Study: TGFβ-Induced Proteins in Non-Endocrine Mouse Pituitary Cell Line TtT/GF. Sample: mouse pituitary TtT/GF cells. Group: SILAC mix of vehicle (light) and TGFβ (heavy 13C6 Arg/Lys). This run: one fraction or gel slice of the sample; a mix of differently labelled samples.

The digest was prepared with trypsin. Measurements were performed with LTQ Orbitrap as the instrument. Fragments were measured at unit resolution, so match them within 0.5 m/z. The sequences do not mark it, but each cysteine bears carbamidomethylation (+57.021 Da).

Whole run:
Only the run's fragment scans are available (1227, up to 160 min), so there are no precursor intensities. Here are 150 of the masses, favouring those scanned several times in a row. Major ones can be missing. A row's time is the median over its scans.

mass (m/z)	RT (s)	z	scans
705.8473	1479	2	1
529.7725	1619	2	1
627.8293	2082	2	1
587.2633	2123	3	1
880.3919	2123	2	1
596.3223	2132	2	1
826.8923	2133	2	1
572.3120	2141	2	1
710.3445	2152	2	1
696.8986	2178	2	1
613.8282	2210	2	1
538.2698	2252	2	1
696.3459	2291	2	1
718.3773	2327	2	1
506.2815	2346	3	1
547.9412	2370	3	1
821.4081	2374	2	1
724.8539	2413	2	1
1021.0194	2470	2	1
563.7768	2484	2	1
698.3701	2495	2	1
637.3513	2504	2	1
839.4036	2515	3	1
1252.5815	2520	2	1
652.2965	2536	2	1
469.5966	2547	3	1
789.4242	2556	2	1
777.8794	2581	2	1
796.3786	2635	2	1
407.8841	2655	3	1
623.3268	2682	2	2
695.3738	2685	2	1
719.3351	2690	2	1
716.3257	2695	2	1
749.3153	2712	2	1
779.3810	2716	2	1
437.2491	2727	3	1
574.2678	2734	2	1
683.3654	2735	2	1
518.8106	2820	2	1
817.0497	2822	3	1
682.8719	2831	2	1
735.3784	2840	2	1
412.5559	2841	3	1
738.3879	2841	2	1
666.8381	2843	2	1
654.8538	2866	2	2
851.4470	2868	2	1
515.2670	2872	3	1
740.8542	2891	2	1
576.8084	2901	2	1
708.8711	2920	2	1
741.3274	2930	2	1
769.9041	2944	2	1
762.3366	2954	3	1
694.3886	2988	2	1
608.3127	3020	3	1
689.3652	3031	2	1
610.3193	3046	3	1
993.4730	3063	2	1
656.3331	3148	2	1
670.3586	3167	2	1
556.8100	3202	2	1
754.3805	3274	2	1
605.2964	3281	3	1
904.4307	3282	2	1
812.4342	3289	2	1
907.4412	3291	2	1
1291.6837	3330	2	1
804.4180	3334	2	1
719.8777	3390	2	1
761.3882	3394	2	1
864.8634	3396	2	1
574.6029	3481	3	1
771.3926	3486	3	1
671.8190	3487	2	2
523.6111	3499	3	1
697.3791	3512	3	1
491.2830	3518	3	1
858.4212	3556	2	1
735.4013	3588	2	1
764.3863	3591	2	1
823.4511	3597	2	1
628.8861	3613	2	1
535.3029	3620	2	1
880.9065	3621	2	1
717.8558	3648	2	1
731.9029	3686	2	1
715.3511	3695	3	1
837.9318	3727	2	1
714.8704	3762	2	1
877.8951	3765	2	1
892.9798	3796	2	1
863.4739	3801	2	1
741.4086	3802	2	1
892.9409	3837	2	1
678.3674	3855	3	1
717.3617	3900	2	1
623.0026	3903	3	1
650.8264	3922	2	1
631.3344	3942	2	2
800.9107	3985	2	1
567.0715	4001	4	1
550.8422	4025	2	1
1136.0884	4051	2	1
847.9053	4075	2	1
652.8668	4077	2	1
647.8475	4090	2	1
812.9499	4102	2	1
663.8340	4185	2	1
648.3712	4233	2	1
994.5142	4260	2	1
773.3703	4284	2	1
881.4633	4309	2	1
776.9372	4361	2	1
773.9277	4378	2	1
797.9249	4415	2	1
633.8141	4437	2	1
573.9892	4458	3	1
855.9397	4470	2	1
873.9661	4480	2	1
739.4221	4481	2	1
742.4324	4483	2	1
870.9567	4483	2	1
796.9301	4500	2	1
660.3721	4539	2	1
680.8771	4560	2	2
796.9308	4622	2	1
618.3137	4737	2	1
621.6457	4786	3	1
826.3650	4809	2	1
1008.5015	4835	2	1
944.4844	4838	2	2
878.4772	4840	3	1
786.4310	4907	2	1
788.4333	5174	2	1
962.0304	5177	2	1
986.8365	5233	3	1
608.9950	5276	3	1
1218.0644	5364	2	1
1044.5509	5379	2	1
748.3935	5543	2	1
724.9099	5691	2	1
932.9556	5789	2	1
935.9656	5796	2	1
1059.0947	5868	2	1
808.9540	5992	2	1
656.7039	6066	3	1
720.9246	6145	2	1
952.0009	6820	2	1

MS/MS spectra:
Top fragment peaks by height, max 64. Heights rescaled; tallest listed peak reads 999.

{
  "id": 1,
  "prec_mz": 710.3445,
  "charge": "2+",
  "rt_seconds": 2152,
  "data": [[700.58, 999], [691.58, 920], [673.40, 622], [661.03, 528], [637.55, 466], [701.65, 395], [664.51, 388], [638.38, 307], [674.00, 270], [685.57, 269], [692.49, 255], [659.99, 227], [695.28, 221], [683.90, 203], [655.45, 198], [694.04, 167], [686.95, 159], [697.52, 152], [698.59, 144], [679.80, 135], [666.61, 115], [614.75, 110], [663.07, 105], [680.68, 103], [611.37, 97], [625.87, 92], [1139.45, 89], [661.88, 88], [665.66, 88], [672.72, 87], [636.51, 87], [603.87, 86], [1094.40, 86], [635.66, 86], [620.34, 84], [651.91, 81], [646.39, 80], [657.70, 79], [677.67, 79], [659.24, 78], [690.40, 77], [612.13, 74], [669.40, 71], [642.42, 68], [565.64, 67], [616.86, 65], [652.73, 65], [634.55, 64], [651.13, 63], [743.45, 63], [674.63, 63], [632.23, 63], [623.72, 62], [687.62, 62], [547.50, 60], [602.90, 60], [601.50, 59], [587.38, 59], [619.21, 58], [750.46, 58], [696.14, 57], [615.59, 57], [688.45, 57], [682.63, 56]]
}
Peptide candidates:
1. VPENTMHAMQQK(+6.02): tentative
Peak assignments:
ion	m/z
y5+	611.37
y11++	661.03
y9+	1094.40
b10+	1139.45

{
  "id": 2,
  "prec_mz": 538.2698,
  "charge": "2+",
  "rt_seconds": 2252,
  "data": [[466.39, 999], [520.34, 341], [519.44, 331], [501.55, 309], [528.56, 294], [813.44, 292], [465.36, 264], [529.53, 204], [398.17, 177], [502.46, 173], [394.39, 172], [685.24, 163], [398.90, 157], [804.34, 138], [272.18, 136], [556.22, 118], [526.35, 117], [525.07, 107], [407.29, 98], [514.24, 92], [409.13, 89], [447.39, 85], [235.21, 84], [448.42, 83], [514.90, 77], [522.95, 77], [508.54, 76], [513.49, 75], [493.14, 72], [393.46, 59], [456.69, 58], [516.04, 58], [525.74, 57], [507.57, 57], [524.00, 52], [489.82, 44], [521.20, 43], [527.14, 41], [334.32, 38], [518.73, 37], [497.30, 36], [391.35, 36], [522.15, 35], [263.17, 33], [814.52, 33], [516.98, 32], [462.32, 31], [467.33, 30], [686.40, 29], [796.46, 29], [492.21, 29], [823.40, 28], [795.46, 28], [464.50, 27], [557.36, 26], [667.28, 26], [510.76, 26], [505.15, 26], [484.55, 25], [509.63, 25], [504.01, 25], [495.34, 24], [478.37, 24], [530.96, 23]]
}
Peptide candidates:
1. YVQEFHPR: firm
Peak assignments:
ion	m/z
a2+	235.21
b2+	263.17
y2+	272.18
y6++	407.29
y3+	409.13
b4+	520.34
b4+ M+1	521.20
y4+	556.22
y4+ M+1	557.36
y5+	685.24
y5+ M+1	686.40
y6-H2O+	795.46
b6+	804.34
y6+	813.44
y6+ M+1	814.52

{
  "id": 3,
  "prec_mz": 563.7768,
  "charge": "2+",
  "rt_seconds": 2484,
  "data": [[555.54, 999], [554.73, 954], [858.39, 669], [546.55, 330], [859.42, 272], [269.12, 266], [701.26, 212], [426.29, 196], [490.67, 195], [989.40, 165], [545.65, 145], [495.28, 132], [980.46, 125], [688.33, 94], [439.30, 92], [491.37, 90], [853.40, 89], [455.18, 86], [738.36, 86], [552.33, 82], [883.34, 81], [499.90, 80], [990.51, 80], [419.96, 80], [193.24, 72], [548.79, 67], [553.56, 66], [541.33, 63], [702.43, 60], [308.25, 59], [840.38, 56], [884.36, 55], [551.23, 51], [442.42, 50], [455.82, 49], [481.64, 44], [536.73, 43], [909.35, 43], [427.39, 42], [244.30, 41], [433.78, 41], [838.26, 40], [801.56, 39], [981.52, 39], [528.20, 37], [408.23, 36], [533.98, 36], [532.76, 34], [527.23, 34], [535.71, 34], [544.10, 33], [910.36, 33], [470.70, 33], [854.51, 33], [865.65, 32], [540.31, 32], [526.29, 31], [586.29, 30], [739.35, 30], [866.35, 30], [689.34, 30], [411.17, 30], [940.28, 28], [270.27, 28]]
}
Peptide candidates:
1. HMGLFDHAAK: firm
Peak assignments:
ion	m/z
b2+	269.12
b3-H2O+	308.25
y4-H2O+	408.23
a4+	411.17
y4+	426.29
y4+ M+1	427.39
b4+	439.30
b8++	455.18
b9++	490.67
y9++	495.28
y5+	541.33
precursor-H2O++	554.73
b5+	586.29
y6+	688.33
y6+ M+1	689.34
b6+	701.26
b6+ M+1	702.43
y7+	801.56
y8-H2O+	840.38
y8+	858.39
y8+ M+1	859.42
b8+	909.35
b9+	980.46
b9+ M+1	981.52
y9+	989.40
y9+ M+1	990.51

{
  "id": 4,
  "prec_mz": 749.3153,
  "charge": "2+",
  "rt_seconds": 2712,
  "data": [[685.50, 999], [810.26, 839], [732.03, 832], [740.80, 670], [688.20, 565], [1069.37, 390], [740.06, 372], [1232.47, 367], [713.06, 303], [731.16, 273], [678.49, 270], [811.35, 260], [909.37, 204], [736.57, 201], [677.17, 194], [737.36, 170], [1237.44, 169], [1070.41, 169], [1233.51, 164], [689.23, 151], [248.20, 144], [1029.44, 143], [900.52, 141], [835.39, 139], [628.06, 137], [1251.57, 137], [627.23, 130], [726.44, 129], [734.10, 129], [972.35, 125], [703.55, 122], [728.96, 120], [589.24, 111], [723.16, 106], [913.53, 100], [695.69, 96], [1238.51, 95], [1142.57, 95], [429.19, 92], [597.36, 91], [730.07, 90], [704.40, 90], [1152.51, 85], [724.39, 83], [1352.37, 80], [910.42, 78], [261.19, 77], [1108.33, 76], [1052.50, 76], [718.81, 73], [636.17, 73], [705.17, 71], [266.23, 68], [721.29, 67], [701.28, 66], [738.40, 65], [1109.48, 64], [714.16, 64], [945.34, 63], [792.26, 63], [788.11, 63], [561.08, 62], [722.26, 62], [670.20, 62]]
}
Peptide candidates:
1. GAHYCVPCYENK: firm
Peak assignments:
ion	m/z
y2+	261.19
b3+	266.23
b4+	429.19
a5+	561.08
b5+	589.24
b6-H2O+	670.20
y10++	685.50
b6+	688.20
b6+ M+1	689.23
y5+	713.06
y5+ M+1	714.16
precursor-H2O++	740.06
y6-H2O+	792.26
y6+	810.26
y6+ M+1	811.35
y7+	909.37
y7+ M+1	910.42
b8+	945.34
y8+	1069.37
y8+ M+1	1070.41
b9+	1108.33
b9+ M+1	1109.48
y9+	1232.47
y9+ M+1	1233.51
b10+	1237.44
b10+ M+1	1238.51

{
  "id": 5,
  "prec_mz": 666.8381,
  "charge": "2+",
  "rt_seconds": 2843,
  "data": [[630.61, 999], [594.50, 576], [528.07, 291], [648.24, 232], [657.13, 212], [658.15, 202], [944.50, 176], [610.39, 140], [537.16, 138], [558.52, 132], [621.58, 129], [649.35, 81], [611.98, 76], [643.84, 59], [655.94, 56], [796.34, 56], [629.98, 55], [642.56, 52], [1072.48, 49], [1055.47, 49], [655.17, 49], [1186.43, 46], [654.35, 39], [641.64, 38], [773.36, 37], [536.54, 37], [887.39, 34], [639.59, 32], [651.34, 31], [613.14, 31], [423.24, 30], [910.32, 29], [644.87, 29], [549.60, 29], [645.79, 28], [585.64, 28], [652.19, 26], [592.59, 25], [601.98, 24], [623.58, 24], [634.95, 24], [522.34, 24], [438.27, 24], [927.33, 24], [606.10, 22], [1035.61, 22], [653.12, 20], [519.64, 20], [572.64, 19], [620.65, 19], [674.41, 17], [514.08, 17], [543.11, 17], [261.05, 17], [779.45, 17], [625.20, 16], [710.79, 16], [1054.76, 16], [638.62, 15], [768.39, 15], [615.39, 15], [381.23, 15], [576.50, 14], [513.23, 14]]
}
Peptide candidates:
1. IFQGNVHNFEK: firm
Peak assignments:
ion	m/z
y3+	423.24
y4+	537.16
y10++	610.39
y6+	773.36
b7+	796.34
y7+	887.39
b8+	910.32
y8-NH3+	927.33
y8+	944.50
y9-NH3+	1055.47
y9+	1072.48
b10+	1186.43

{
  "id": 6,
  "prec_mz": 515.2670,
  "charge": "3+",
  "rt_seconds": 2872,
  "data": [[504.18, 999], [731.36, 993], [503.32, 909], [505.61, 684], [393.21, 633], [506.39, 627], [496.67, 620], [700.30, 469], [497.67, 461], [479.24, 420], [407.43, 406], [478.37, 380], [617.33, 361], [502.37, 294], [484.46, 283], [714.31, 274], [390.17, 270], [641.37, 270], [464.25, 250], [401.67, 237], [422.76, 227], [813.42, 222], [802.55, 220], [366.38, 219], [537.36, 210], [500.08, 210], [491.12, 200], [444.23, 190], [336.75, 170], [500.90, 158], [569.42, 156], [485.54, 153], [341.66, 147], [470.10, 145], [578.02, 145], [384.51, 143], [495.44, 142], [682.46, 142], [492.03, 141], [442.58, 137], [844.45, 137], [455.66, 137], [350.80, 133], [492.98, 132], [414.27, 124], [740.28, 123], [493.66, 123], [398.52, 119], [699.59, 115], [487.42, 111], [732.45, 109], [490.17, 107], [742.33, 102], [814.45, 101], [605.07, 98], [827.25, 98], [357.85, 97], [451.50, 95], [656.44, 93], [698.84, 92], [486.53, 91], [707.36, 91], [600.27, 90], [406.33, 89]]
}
Peptide candidates:
1. ANHTIYINNLNEK: firm
Peak assignments:
ion	m/z
b6++	350.80
y6++	366.38
y3+	390.17
b7++	407.43
y7++	422.76
b8++	464.25
y4+	503.32
y8++	504.18
b5+	537.36
b10++	578.02
y5-NH3+	600.27
y5+	617.33
b12++	699.59
b6+	700.30
y6+	731.36
y6+ M+1	732.45
b7+	813.42
b7+ M+1	814.45
y7+	844.45

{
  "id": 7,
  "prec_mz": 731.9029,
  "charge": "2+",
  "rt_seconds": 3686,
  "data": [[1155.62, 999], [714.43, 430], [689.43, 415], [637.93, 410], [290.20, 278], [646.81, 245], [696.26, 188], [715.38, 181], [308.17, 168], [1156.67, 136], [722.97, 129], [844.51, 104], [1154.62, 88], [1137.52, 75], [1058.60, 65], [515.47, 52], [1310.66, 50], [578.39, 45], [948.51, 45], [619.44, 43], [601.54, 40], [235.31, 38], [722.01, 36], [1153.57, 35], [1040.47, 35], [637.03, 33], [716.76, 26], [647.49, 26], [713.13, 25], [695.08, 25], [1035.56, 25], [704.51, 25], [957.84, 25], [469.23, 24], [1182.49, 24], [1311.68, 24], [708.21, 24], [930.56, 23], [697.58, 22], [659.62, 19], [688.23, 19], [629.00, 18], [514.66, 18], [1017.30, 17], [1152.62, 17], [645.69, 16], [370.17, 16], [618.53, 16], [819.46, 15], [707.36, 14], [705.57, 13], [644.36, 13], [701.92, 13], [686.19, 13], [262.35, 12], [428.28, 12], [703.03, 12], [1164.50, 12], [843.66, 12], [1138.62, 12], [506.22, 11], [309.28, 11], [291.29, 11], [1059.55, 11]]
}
Peptide candidates:
1. GIHPTIISESFQK(+6.02): firm
Peak assignments:
ion	m/z
b3-H2O+	290.20
b3+	308.17
y3+	428.28
y4+	515.47
y10++	578.39
b6+	619.44
y11-H2O++	637.93
y5+	644.36
y11++	646.81
a7+	704.51
b7-H2O+	714.43
b7-H2O+ M+1	715.38
precursor-H2O++	722.97
b8+	819.46
y7+	844.51
b9-H2O+	930.56
b9+	948.51
b10+	1035.56
y9+	1058.60
y9+ M+1	1059.55
a11+	1154.62
y10+	1155.62
y10+ M+1	1156.67
b11+	1182.49
b12+	1310.66
b12+ M+1	1311.68

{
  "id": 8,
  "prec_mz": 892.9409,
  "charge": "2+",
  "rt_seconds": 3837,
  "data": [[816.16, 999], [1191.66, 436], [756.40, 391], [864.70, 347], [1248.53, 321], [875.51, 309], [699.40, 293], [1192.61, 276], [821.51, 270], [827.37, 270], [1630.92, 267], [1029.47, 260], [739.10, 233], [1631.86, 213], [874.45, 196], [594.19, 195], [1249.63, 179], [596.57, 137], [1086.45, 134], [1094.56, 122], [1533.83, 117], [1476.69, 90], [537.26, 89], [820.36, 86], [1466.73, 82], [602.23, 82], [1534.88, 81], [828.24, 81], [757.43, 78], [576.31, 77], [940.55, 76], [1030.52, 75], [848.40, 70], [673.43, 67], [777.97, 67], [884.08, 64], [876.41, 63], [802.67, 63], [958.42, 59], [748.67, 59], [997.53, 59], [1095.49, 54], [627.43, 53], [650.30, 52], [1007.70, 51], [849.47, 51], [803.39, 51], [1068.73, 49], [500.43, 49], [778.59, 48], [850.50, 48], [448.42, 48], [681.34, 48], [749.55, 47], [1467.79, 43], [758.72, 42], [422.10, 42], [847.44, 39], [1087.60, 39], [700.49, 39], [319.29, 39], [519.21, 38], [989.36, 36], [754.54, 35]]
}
Peptide candidates:
1. GPPGPMGPPGLAGPPGESGR: firm
Peak assignments:
ion	m/z
y3+	319.29
y4+	448.42
b6-H2O+	519.21
b6+	537.26
b7-H2O+	576.31
b7+	594.19
y13++	596.57
y6+	602.23
b8-H2O+	673.43
y7+	699.40
y7+ M+1	700.49
y16++	739.10
y8+	756.40
y8+ M+1	757.43
y18++	816.16
y9+	827.37
y9+ M+1	828.24
y19++	864.70
precursor-H2O++	884.08
b11+	958.42
y11+	997.53
b12+	1029.47
b12+ M+1	1030.52
b13+	1086.45
b13+ M+1	1087.60
y12+	1094.56
y12+ M+1	1095.49
y13+	1191.66
y13+ M+1	1192.61
y14+	1248.53
y14+ M+1	1249.63
b17+	1466.73
b17+ M+1	1467.79
y16+	1476.69
y17+	1533.83
y17+ M+1	1534.88
y18+	1630.92
y18+ M+1	1631.86

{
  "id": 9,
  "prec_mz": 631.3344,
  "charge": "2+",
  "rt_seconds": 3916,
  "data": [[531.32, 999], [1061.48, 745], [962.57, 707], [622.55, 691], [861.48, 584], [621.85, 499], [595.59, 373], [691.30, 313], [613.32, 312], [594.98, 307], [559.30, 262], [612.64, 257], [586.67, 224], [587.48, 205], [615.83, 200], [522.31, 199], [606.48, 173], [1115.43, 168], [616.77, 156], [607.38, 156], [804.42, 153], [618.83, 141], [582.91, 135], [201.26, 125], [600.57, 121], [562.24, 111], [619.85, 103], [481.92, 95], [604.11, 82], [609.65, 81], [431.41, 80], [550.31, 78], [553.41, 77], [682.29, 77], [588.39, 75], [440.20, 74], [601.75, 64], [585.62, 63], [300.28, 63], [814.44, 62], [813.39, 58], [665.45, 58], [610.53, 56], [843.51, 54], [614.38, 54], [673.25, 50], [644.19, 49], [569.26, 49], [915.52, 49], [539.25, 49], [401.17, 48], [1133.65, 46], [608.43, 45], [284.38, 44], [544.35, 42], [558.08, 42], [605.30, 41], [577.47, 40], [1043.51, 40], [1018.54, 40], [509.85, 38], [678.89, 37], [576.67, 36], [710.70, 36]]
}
Peptide candidates:
1. TVVTGIEMFHK: firm
Peak assignments:
ion	m/z
b2+	201.26
y2+	284.38
b3+	300.28
b4+	401.17
b5-H2O+	440.20
y8++	481.92
y9-H2O++	522.31
y9++	531.32
y4-H2O+	544.35
b6-H2O+	553.41
y4+	562.24
precursor-H2O++	622.55
y5-H2O+	673.25
b7-H2O+	682.29
y5+	691.30
y6+	804.42
b8-H2O+	813.39
y7-H2O+	843.51
y7+	861.48
y8+	962.57
y9-H2O+	1043.51
y9+	1061.48
b10+	1115.43

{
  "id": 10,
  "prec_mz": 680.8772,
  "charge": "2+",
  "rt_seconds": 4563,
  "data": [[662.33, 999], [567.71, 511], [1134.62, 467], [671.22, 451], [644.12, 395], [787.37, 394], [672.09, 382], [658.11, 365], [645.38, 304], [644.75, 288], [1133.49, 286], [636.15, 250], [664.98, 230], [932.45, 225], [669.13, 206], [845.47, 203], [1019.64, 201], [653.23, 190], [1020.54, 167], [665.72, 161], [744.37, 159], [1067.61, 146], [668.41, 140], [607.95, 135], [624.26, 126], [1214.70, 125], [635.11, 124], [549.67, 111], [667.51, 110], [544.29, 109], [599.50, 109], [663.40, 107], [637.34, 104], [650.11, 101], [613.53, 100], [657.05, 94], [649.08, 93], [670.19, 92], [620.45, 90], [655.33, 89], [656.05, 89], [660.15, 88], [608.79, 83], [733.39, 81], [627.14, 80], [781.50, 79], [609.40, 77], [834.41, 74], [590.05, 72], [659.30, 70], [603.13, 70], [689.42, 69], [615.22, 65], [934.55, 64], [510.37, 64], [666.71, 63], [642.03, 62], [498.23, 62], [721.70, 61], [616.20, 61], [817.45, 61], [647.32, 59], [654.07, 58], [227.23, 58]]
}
Peptide candidates:
1. LLDSSTVTHLFK: firm
Peak assignments:
ion	m/z
b2+	227.23
b5-H2O+	498.23
y9++	510.37
y4+	544.29
y10++	567.71
b11++	607.95
y11++	624.26
y5+	645.38
y6+	744.37
b8+	817.45
y7+	845.47
y8+	932.45
y9+	1019.64
b10+	1067.61
y10+	1134.62
b11+	1214.70

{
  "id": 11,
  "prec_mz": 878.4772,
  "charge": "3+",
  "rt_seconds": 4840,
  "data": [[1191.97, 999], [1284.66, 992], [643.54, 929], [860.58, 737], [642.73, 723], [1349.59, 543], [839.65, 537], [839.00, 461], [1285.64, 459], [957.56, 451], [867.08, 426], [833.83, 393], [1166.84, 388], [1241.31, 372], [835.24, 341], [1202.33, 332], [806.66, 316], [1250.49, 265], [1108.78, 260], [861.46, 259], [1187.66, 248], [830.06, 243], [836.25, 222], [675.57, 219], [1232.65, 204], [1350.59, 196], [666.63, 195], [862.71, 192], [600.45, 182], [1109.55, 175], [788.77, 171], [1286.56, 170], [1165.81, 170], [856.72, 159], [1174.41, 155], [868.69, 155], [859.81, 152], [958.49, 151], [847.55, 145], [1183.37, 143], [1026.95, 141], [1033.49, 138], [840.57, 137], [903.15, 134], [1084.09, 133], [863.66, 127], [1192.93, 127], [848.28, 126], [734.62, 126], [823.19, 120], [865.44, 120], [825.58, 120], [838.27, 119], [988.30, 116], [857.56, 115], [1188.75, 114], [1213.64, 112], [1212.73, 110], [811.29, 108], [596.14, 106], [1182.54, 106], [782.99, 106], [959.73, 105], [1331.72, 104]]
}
Peptide candidates:
1. K(+6.02)PADLQNLAPGTHPPFITFNSEVK(+6.02): firm
Peak assignments:
ion	m/z
b13++	675.57
y23+++	833.83
y15++	839.00
b9+	957.56
b9+ M+1	958.49
y18++	988.30
y20++	1108.78
y10+	1187.66
y10+ M+1	1188.75
b22++	1191.97
b12+	1212.73
b23++	1241.31
y23++	1250.49
y11+	1284.66
y11+ M+1	1285.64
b13+	1349.59
b13+ M+1	1350.59

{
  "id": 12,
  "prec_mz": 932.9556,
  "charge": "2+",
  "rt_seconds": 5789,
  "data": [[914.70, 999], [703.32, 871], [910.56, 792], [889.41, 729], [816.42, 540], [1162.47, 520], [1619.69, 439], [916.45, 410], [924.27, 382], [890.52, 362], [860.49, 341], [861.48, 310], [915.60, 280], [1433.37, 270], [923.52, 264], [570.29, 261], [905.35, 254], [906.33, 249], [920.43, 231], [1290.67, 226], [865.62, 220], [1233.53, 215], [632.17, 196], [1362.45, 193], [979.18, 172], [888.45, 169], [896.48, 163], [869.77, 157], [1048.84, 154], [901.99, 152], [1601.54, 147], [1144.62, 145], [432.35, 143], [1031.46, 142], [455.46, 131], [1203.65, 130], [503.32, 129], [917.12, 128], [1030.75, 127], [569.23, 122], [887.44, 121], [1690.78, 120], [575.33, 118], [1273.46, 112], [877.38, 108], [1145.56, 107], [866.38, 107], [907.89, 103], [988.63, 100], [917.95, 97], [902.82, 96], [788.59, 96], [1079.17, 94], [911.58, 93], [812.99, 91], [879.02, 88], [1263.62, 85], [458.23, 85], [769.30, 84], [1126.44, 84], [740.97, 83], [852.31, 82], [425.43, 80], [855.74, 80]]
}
Peptide candidates:
1. AVCMLSNTTAIAEAWAR: firm
Peak assignments:
ion	m/z
y3+	432.35
y4+	503.32
b5+	575.33
y5+	632.17
y6+	703.32
y7+	816.42
b8+	877.38
y8+	887.44
precursor-H2O++	924.27
y9+	988.63
b10-H2O+	1031.46
b11-H2O+	1144.62
b11-H2O+ M+1	1145.56
b11+	1162.47
y11+	1203.65
b12+	1233.53
y12-NH3+	1273.46
y12+	1290.67
b13+	1362.45
b15-H2O+	1601.54
b15+	1619.69
b16+	1690.78

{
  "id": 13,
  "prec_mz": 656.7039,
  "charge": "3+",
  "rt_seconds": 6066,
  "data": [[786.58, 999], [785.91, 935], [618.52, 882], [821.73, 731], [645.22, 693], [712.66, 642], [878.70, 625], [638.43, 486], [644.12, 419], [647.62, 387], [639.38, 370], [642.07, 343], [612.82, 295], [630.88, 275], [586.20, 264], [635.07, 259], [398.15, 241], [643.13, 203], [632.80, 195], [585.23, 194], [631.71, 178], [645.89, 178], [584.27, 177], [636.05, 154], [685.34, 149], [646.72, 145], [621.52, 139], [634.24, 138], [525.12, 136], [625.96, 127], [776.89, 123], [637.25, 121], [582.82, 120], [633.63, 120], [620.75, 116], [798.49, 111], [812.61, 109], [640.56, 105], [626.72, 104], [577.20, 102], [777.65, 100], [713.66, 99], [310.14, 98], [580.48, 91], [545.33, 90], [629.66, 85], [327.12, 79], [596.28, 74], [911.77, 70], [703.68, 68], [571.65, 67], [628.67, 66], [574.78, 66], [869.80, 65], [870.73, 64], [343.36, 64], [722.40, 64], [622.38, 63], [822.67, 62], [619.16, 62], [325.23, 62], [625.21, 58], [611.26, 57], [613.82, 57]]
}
Peptide candidates:
1. DPNAFLFDHLLTLKPVK: firm
Peak assignments:
ion	m/z
y3-H2O+	325.23
b3+	327.12
b4+	398.15
y9++	525.12
b5+	545.33
y5+	584.27
y15+++ or b10++	586.20
y16+++	618.52
b11++	642.07
y6+	685.34
y12++	712.66
y13++	785.91
y7+	798.49
y14++	821.73
y15++	878.70

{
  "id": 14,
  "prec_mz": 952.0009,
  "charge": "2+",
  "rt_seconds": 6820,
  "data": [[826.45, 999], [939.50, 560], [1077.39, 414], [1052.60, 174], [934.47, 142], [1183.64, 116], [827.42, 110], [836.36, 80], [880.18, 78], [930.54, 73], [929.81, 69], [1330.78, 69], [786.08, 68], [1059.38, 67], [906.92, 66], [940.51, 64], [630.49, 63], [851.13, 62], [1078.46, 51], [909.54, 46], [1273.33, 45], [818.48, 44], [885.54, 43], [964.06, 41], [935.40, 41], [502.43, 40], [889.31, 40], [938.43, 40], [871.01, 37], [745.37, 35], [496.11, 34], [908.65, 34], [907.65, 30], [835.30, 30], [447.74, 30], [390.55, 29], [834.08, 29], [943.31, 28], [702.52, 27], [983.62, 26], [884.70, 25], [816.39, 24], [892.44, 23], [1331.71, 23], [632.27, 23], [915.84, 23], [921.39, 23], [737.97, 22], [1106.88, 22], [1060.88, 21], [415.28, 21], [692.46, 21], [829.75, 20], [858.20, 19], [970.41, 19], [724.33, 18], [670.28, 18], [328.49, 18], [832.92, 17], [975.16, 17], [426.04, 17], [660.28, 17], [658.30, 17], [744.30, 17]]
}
Peptide candidates:
1. LAMQEFMILPVGASSFR(+6.02): firm
Peak assignments:
ion	m/z
y3+	415.28
y4+	502.43
y6+	630.49
a6+	692.46
y8+	826.45
y8+ M+1	827.42
y9+	939.50
y9+ M+1	940.51
y10+	1052.60
b9-H2O+	1059.38
b9+	1077.39
b9+ M+1	1078.46
y11+	1183.64

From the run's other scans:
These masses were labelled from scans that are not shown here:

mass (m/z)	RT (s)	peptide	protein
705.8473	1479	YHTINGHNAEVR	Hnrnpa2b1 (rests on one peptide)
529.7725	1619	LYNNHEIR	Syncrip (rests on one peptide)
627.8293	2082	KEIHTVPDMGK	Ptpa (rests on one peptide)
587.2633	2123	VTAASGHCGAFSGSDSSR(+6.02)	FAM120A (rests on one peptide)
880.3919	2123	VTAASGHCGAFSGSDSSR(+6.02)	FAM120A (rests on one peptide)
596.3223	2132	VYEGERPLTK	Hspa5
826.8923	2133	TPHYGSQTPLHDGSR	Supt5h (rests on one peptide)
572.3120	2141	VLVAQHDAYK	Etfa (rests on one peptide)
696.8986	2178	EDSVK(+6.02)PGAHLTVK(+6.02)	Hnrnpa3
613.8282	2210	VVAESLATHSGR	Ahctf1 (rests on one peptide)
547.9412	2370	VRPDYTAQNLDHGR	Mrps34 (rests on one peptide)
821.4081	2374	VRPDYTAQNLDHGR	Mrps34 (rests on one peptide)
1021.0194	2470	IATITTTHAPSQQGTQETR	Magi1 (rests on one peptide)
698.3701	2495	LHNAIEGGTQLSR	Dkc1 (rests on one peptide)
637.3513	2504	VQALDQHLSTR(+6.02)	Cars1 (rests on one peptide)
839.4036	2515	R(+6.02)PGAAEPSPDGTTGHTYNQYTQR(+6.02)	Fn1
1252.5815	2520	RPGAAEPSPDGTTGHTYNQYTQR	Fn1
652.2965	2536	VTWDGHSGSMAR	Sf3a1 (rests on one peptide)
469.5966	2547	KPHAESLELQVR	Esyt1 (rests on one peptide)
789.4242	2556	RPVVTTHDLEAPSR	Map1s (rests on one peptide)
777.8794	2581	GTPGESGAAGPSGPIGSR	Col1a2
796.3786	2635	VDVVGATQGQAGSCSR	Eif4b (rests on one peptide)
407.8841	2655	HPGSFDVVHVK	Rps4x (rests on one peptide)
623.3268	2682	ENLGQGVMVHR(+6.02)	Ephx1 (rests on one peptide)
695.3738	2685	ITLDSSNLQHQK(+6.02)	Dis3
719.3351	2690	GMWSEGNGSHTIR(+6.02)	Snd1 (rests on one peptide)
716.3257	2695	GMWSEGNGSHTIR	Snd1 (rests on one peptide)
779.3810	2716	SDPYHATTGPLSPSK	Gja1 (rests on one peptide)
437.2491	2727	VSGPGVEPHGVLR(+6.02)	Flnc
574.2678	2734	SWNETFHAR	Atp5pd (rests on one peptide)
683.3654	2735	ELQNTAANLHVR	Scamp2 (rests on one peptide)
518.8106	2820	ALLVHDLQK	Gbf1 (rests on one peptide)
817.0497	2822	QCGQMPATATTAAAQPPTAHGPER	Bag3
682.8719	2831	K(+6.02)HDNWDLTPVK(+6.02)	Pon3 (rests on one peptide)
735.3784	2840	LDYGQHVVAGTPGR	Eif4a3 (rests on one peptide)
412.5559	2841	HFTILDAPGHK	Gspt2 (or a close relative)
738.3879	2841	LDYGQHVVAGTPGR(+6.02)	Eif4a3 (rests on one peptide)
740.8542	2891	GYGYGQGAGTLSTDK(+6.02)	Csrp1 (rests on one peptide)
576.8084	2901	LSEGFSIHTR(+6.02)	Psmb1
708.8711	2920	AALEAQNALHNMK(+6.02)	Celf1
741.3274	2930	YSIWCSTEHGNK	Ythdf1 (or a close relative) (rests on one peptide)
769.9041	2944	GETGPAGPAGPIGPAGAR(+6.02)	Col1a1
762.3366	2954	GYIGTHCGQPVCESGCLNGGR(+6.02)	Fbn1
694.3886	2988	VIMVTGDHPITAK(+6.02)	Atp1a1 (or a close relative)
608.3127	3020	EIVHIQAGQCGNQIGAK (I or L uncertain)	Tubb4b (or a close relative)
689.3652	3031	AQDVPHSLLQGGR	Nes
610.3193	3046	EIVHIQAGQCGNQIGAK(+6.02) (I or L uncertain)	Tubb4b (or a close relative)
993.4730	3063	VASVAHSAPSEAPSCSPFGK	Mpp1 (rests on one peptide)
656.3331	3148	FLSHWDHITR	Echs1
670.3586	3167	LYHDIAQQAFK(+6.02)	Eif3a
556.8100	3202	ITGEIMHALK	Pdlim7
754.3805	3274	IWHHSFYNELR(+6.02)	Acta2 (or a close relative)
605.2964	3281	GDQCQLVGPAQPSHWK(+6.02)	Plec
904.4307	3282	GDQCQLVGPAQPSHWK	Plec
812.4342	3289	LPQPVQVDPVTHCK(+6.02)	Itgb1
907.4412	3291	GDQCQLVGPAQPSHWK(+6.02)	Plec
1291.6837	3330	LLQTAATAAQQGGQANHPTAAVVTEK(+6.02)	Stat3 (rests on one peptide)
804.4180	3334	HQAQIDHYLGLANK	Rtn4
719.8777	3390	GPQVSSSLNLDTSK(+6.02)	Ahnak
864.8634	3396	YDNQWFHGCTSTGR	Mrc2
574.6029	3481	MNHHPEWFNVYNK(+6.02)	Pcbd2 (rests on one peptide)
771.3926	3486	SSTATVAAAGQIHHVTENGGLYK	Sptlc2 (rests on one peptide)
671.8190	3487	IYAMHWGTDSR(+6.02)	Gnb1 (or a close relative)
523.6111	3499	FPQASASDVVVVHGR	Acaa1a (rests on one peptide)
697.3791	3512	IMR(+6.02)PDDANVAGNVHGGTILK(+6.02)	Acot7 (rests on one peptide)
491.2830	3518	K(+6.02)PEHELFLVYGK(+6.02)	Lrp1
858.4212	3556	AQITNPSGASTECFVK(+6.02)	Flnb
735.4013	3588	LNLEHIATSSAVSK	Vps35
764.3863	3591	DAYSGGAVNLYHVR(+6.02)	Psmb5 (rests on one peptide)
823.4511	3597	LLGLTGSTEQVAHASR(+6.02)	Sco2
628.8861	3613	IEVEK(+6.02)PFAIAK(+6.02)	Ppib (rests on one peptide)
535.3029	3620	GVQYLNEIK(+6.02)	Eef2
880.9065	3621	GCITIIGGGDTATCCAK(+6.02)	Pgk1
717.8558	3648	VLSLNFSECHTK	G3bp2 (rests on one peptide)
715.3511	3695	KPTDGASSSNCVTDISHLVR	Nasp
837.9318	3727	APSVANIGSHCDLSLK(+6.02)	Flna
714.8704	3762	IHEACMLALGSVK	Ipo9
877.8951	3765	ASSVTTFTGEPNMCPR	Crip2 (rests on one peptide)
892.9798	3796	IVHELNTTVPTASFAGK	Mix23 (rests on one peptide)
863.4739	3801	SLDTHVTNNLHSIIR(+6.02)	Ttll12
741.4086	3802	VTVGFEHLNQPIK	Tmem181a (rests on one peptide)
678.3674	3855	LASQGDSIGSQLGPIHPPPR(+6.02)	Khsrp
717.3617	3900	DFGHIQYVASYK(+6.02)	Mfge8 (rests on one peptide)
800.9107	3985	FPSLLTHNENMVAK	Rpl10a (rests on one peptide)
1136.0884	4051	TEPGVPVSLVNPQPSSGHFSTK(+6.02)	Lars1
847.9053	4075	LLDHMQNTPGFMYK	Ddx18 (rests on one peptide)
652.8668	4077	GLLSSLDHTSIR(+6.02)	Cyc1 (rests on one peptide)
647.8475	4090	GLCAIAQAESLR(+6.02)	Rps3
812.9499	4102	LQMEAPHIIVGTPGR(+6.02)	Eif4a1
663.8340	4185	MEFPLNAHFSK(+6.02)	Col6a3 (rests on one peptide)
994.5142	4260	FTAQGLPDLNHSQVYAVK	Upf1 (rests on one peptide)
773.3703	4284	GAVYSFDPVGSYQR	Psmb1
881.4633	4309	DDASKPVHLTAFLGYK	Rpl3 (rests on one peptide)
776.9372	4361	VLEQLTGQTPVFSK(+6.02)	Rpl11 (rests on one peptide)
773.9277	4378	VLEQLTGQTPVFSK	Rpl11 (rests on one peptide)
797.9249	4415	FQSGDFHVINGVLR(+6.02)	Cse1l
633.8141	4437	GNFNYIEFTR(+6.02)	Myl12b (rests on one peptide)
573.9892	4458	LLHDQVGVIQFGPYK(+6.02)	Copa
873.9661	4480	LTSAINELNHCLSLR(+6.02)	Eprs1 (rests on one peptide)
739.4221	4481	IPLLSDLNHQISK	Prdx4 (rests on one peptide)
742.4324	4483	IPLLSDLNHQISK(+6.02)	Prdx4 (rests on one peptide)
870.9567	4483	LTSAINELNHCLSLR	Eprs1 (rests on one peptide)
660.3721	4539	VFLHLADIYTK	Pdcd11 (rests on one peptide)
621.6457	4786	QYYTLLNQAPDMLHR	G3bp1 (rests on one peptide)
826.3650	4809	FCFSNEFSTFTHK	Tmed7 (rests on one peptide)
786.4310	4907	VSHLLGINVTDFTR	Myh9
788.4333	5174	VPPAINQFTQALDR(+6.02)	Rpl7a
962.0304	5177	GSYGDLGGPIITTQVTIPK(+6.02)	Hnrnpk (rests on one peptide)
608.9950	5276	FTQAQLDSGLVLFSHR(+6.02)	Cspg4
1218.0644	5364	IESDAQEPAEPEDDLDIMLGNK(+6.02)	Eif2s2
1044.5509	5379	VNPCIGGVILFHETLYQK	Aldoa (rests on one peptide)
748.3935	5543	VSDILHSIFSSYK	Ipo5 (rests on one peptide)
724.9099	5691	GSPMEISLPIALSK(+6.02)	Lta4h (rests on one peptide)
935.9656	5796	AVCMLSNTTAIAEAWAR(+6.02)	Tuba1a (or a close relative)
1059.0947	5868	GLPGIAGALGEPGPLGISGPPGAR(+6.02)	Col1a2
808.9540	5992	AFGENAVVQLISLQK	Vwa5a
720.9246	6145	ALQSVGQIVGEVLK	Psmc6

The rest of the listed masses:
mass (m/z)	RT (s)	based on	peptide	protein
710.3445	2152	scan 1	VPENTMHAMQQK(+6.02) (only a guess)	Actn1, if the peptide is right
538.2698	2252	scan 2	YVQEFHPR	Sco2
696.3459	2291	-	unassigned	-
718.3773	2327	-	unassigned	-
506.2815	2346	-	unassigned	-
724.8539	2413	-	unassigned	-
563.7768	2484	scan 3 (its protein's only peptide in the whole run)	HMGLFDHAAK	Idh3a (rests on one peptide)
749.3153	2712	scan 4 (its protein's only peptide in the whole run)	GAHYCVPCYENK	Fhl3 (rests on one peptide)
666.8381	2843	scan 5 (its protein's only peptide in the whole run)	IFQGNVHNFEK	Snrnp40 (rests on one peptide)
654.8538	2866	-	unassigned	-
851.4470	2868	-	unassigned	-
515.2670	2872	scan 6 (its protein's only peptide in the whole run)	ANHTIYINNLNEK	Snrpa (rests on one peptide)
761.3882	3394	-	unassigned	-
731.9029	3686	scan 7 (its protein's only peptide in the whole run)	GIHPTIISESFQK(+6.02)	Cct4 (rests on one peptide)
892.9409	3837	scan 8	GPPGPMGPPGLAGPPGESGR	Col1a1
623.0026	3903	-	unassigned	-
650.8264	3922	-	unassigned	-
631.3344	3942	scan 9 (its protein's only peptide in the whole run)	TVVTGIEMFHK	Tufm (rests on one peptide)
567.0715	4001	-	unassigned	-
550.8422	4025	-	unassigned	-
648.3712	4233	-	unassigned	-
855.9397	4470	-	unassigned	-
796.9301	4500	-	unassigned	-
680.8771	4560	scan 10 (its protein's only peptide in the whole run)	LLDSSTVTHLFK	Psma6 (rests on one peptide)
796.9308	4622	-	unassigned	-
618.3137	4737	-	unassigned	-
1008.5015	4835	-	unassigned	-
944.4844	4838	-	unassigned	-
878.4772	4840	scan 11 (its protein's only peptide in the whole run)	K(+6.02)PADLQNLAPGTHPPFITFNSEVK(+6.02)	Clic4 (rests on one peptide)
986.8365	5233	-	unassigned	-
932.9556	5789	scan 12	AVCMLSNTTAIAEAWAR	Tuba1a (or a close relative)
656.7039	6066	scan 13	DPNAFLFDHLLTLKPVK	Eif3m
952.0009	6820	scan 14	LAMQEFMILPVGASSFR(+6.02)	Eno1

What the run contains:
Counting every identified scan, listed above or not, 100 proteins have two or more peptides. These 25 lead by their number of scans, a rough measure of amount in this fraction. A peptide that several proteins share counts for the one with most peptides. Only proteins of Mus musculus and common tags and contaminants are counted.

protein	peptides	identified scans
Galectin-1 (Lgals1, P16045)	2	94
Elongation factor 1-alpha 1 (Eef1a1, P10126)	2	65
Filamin-A (Flna, Q8BTM8)	9	17
Plectin (Plec, Q9QXS1)	6	14
Actin, cytoplasmic 2 (Actg1, P63260) (or a close relative)	3	14
Fibronectin (Fn1, P11276)	5	13
Filamin-B (Flnb, Q80X90)	8	12
Talin-1 (Tln1, P26039)	6	10
Small ribosomal subunit protein uS3 (Rps3, P62908)	2	9
Myosin-9 (Myh9, Q8VDD5)	5	8
Alpha-actinin-1 (Actn1, Q7TPR4)	3	8
Myoferlin (Myof, Q69ZN7)	4	7
Actin, aortic smooth muscle (Acta2, P62737) (or a close relative)	2	7
Alpha-enolase (Eno1, P17182)	4	6
Collagen alpha-1(I) chain (Col1a1, P11087)	3	6
Phosphoglycerate kinase 1 (Pgk1, P09411)	2	6
Tubulin--tyrosine ligase-like protein 12 (Ttll12, Q3UDE2)	2	6
Spectrin beta chain, non-erythrocytic 1 (Sptbn1, Q62261)	4	5
Clathrin heavy chain 1 (Cltc, Q68FD5)	4	5
AHNAK nucleoprotein (Ahnak, E9Q616)	4	5
Elongation factor 2 (Eef2, P58252)	3	5
Vacuolar protein sorting-associated protein 35 (Vps35, Q9EQH3)	3	5
Cytoplasmic dynein 1 heavy chain 1 (Dync1h1, Q9JHU4)	3	5
Tubulin beta-4B chain (Tubb4b, P68372) (or a close relative)	2	5
Coatomer subunit alpha (Copa, Q8CIE6)	2	5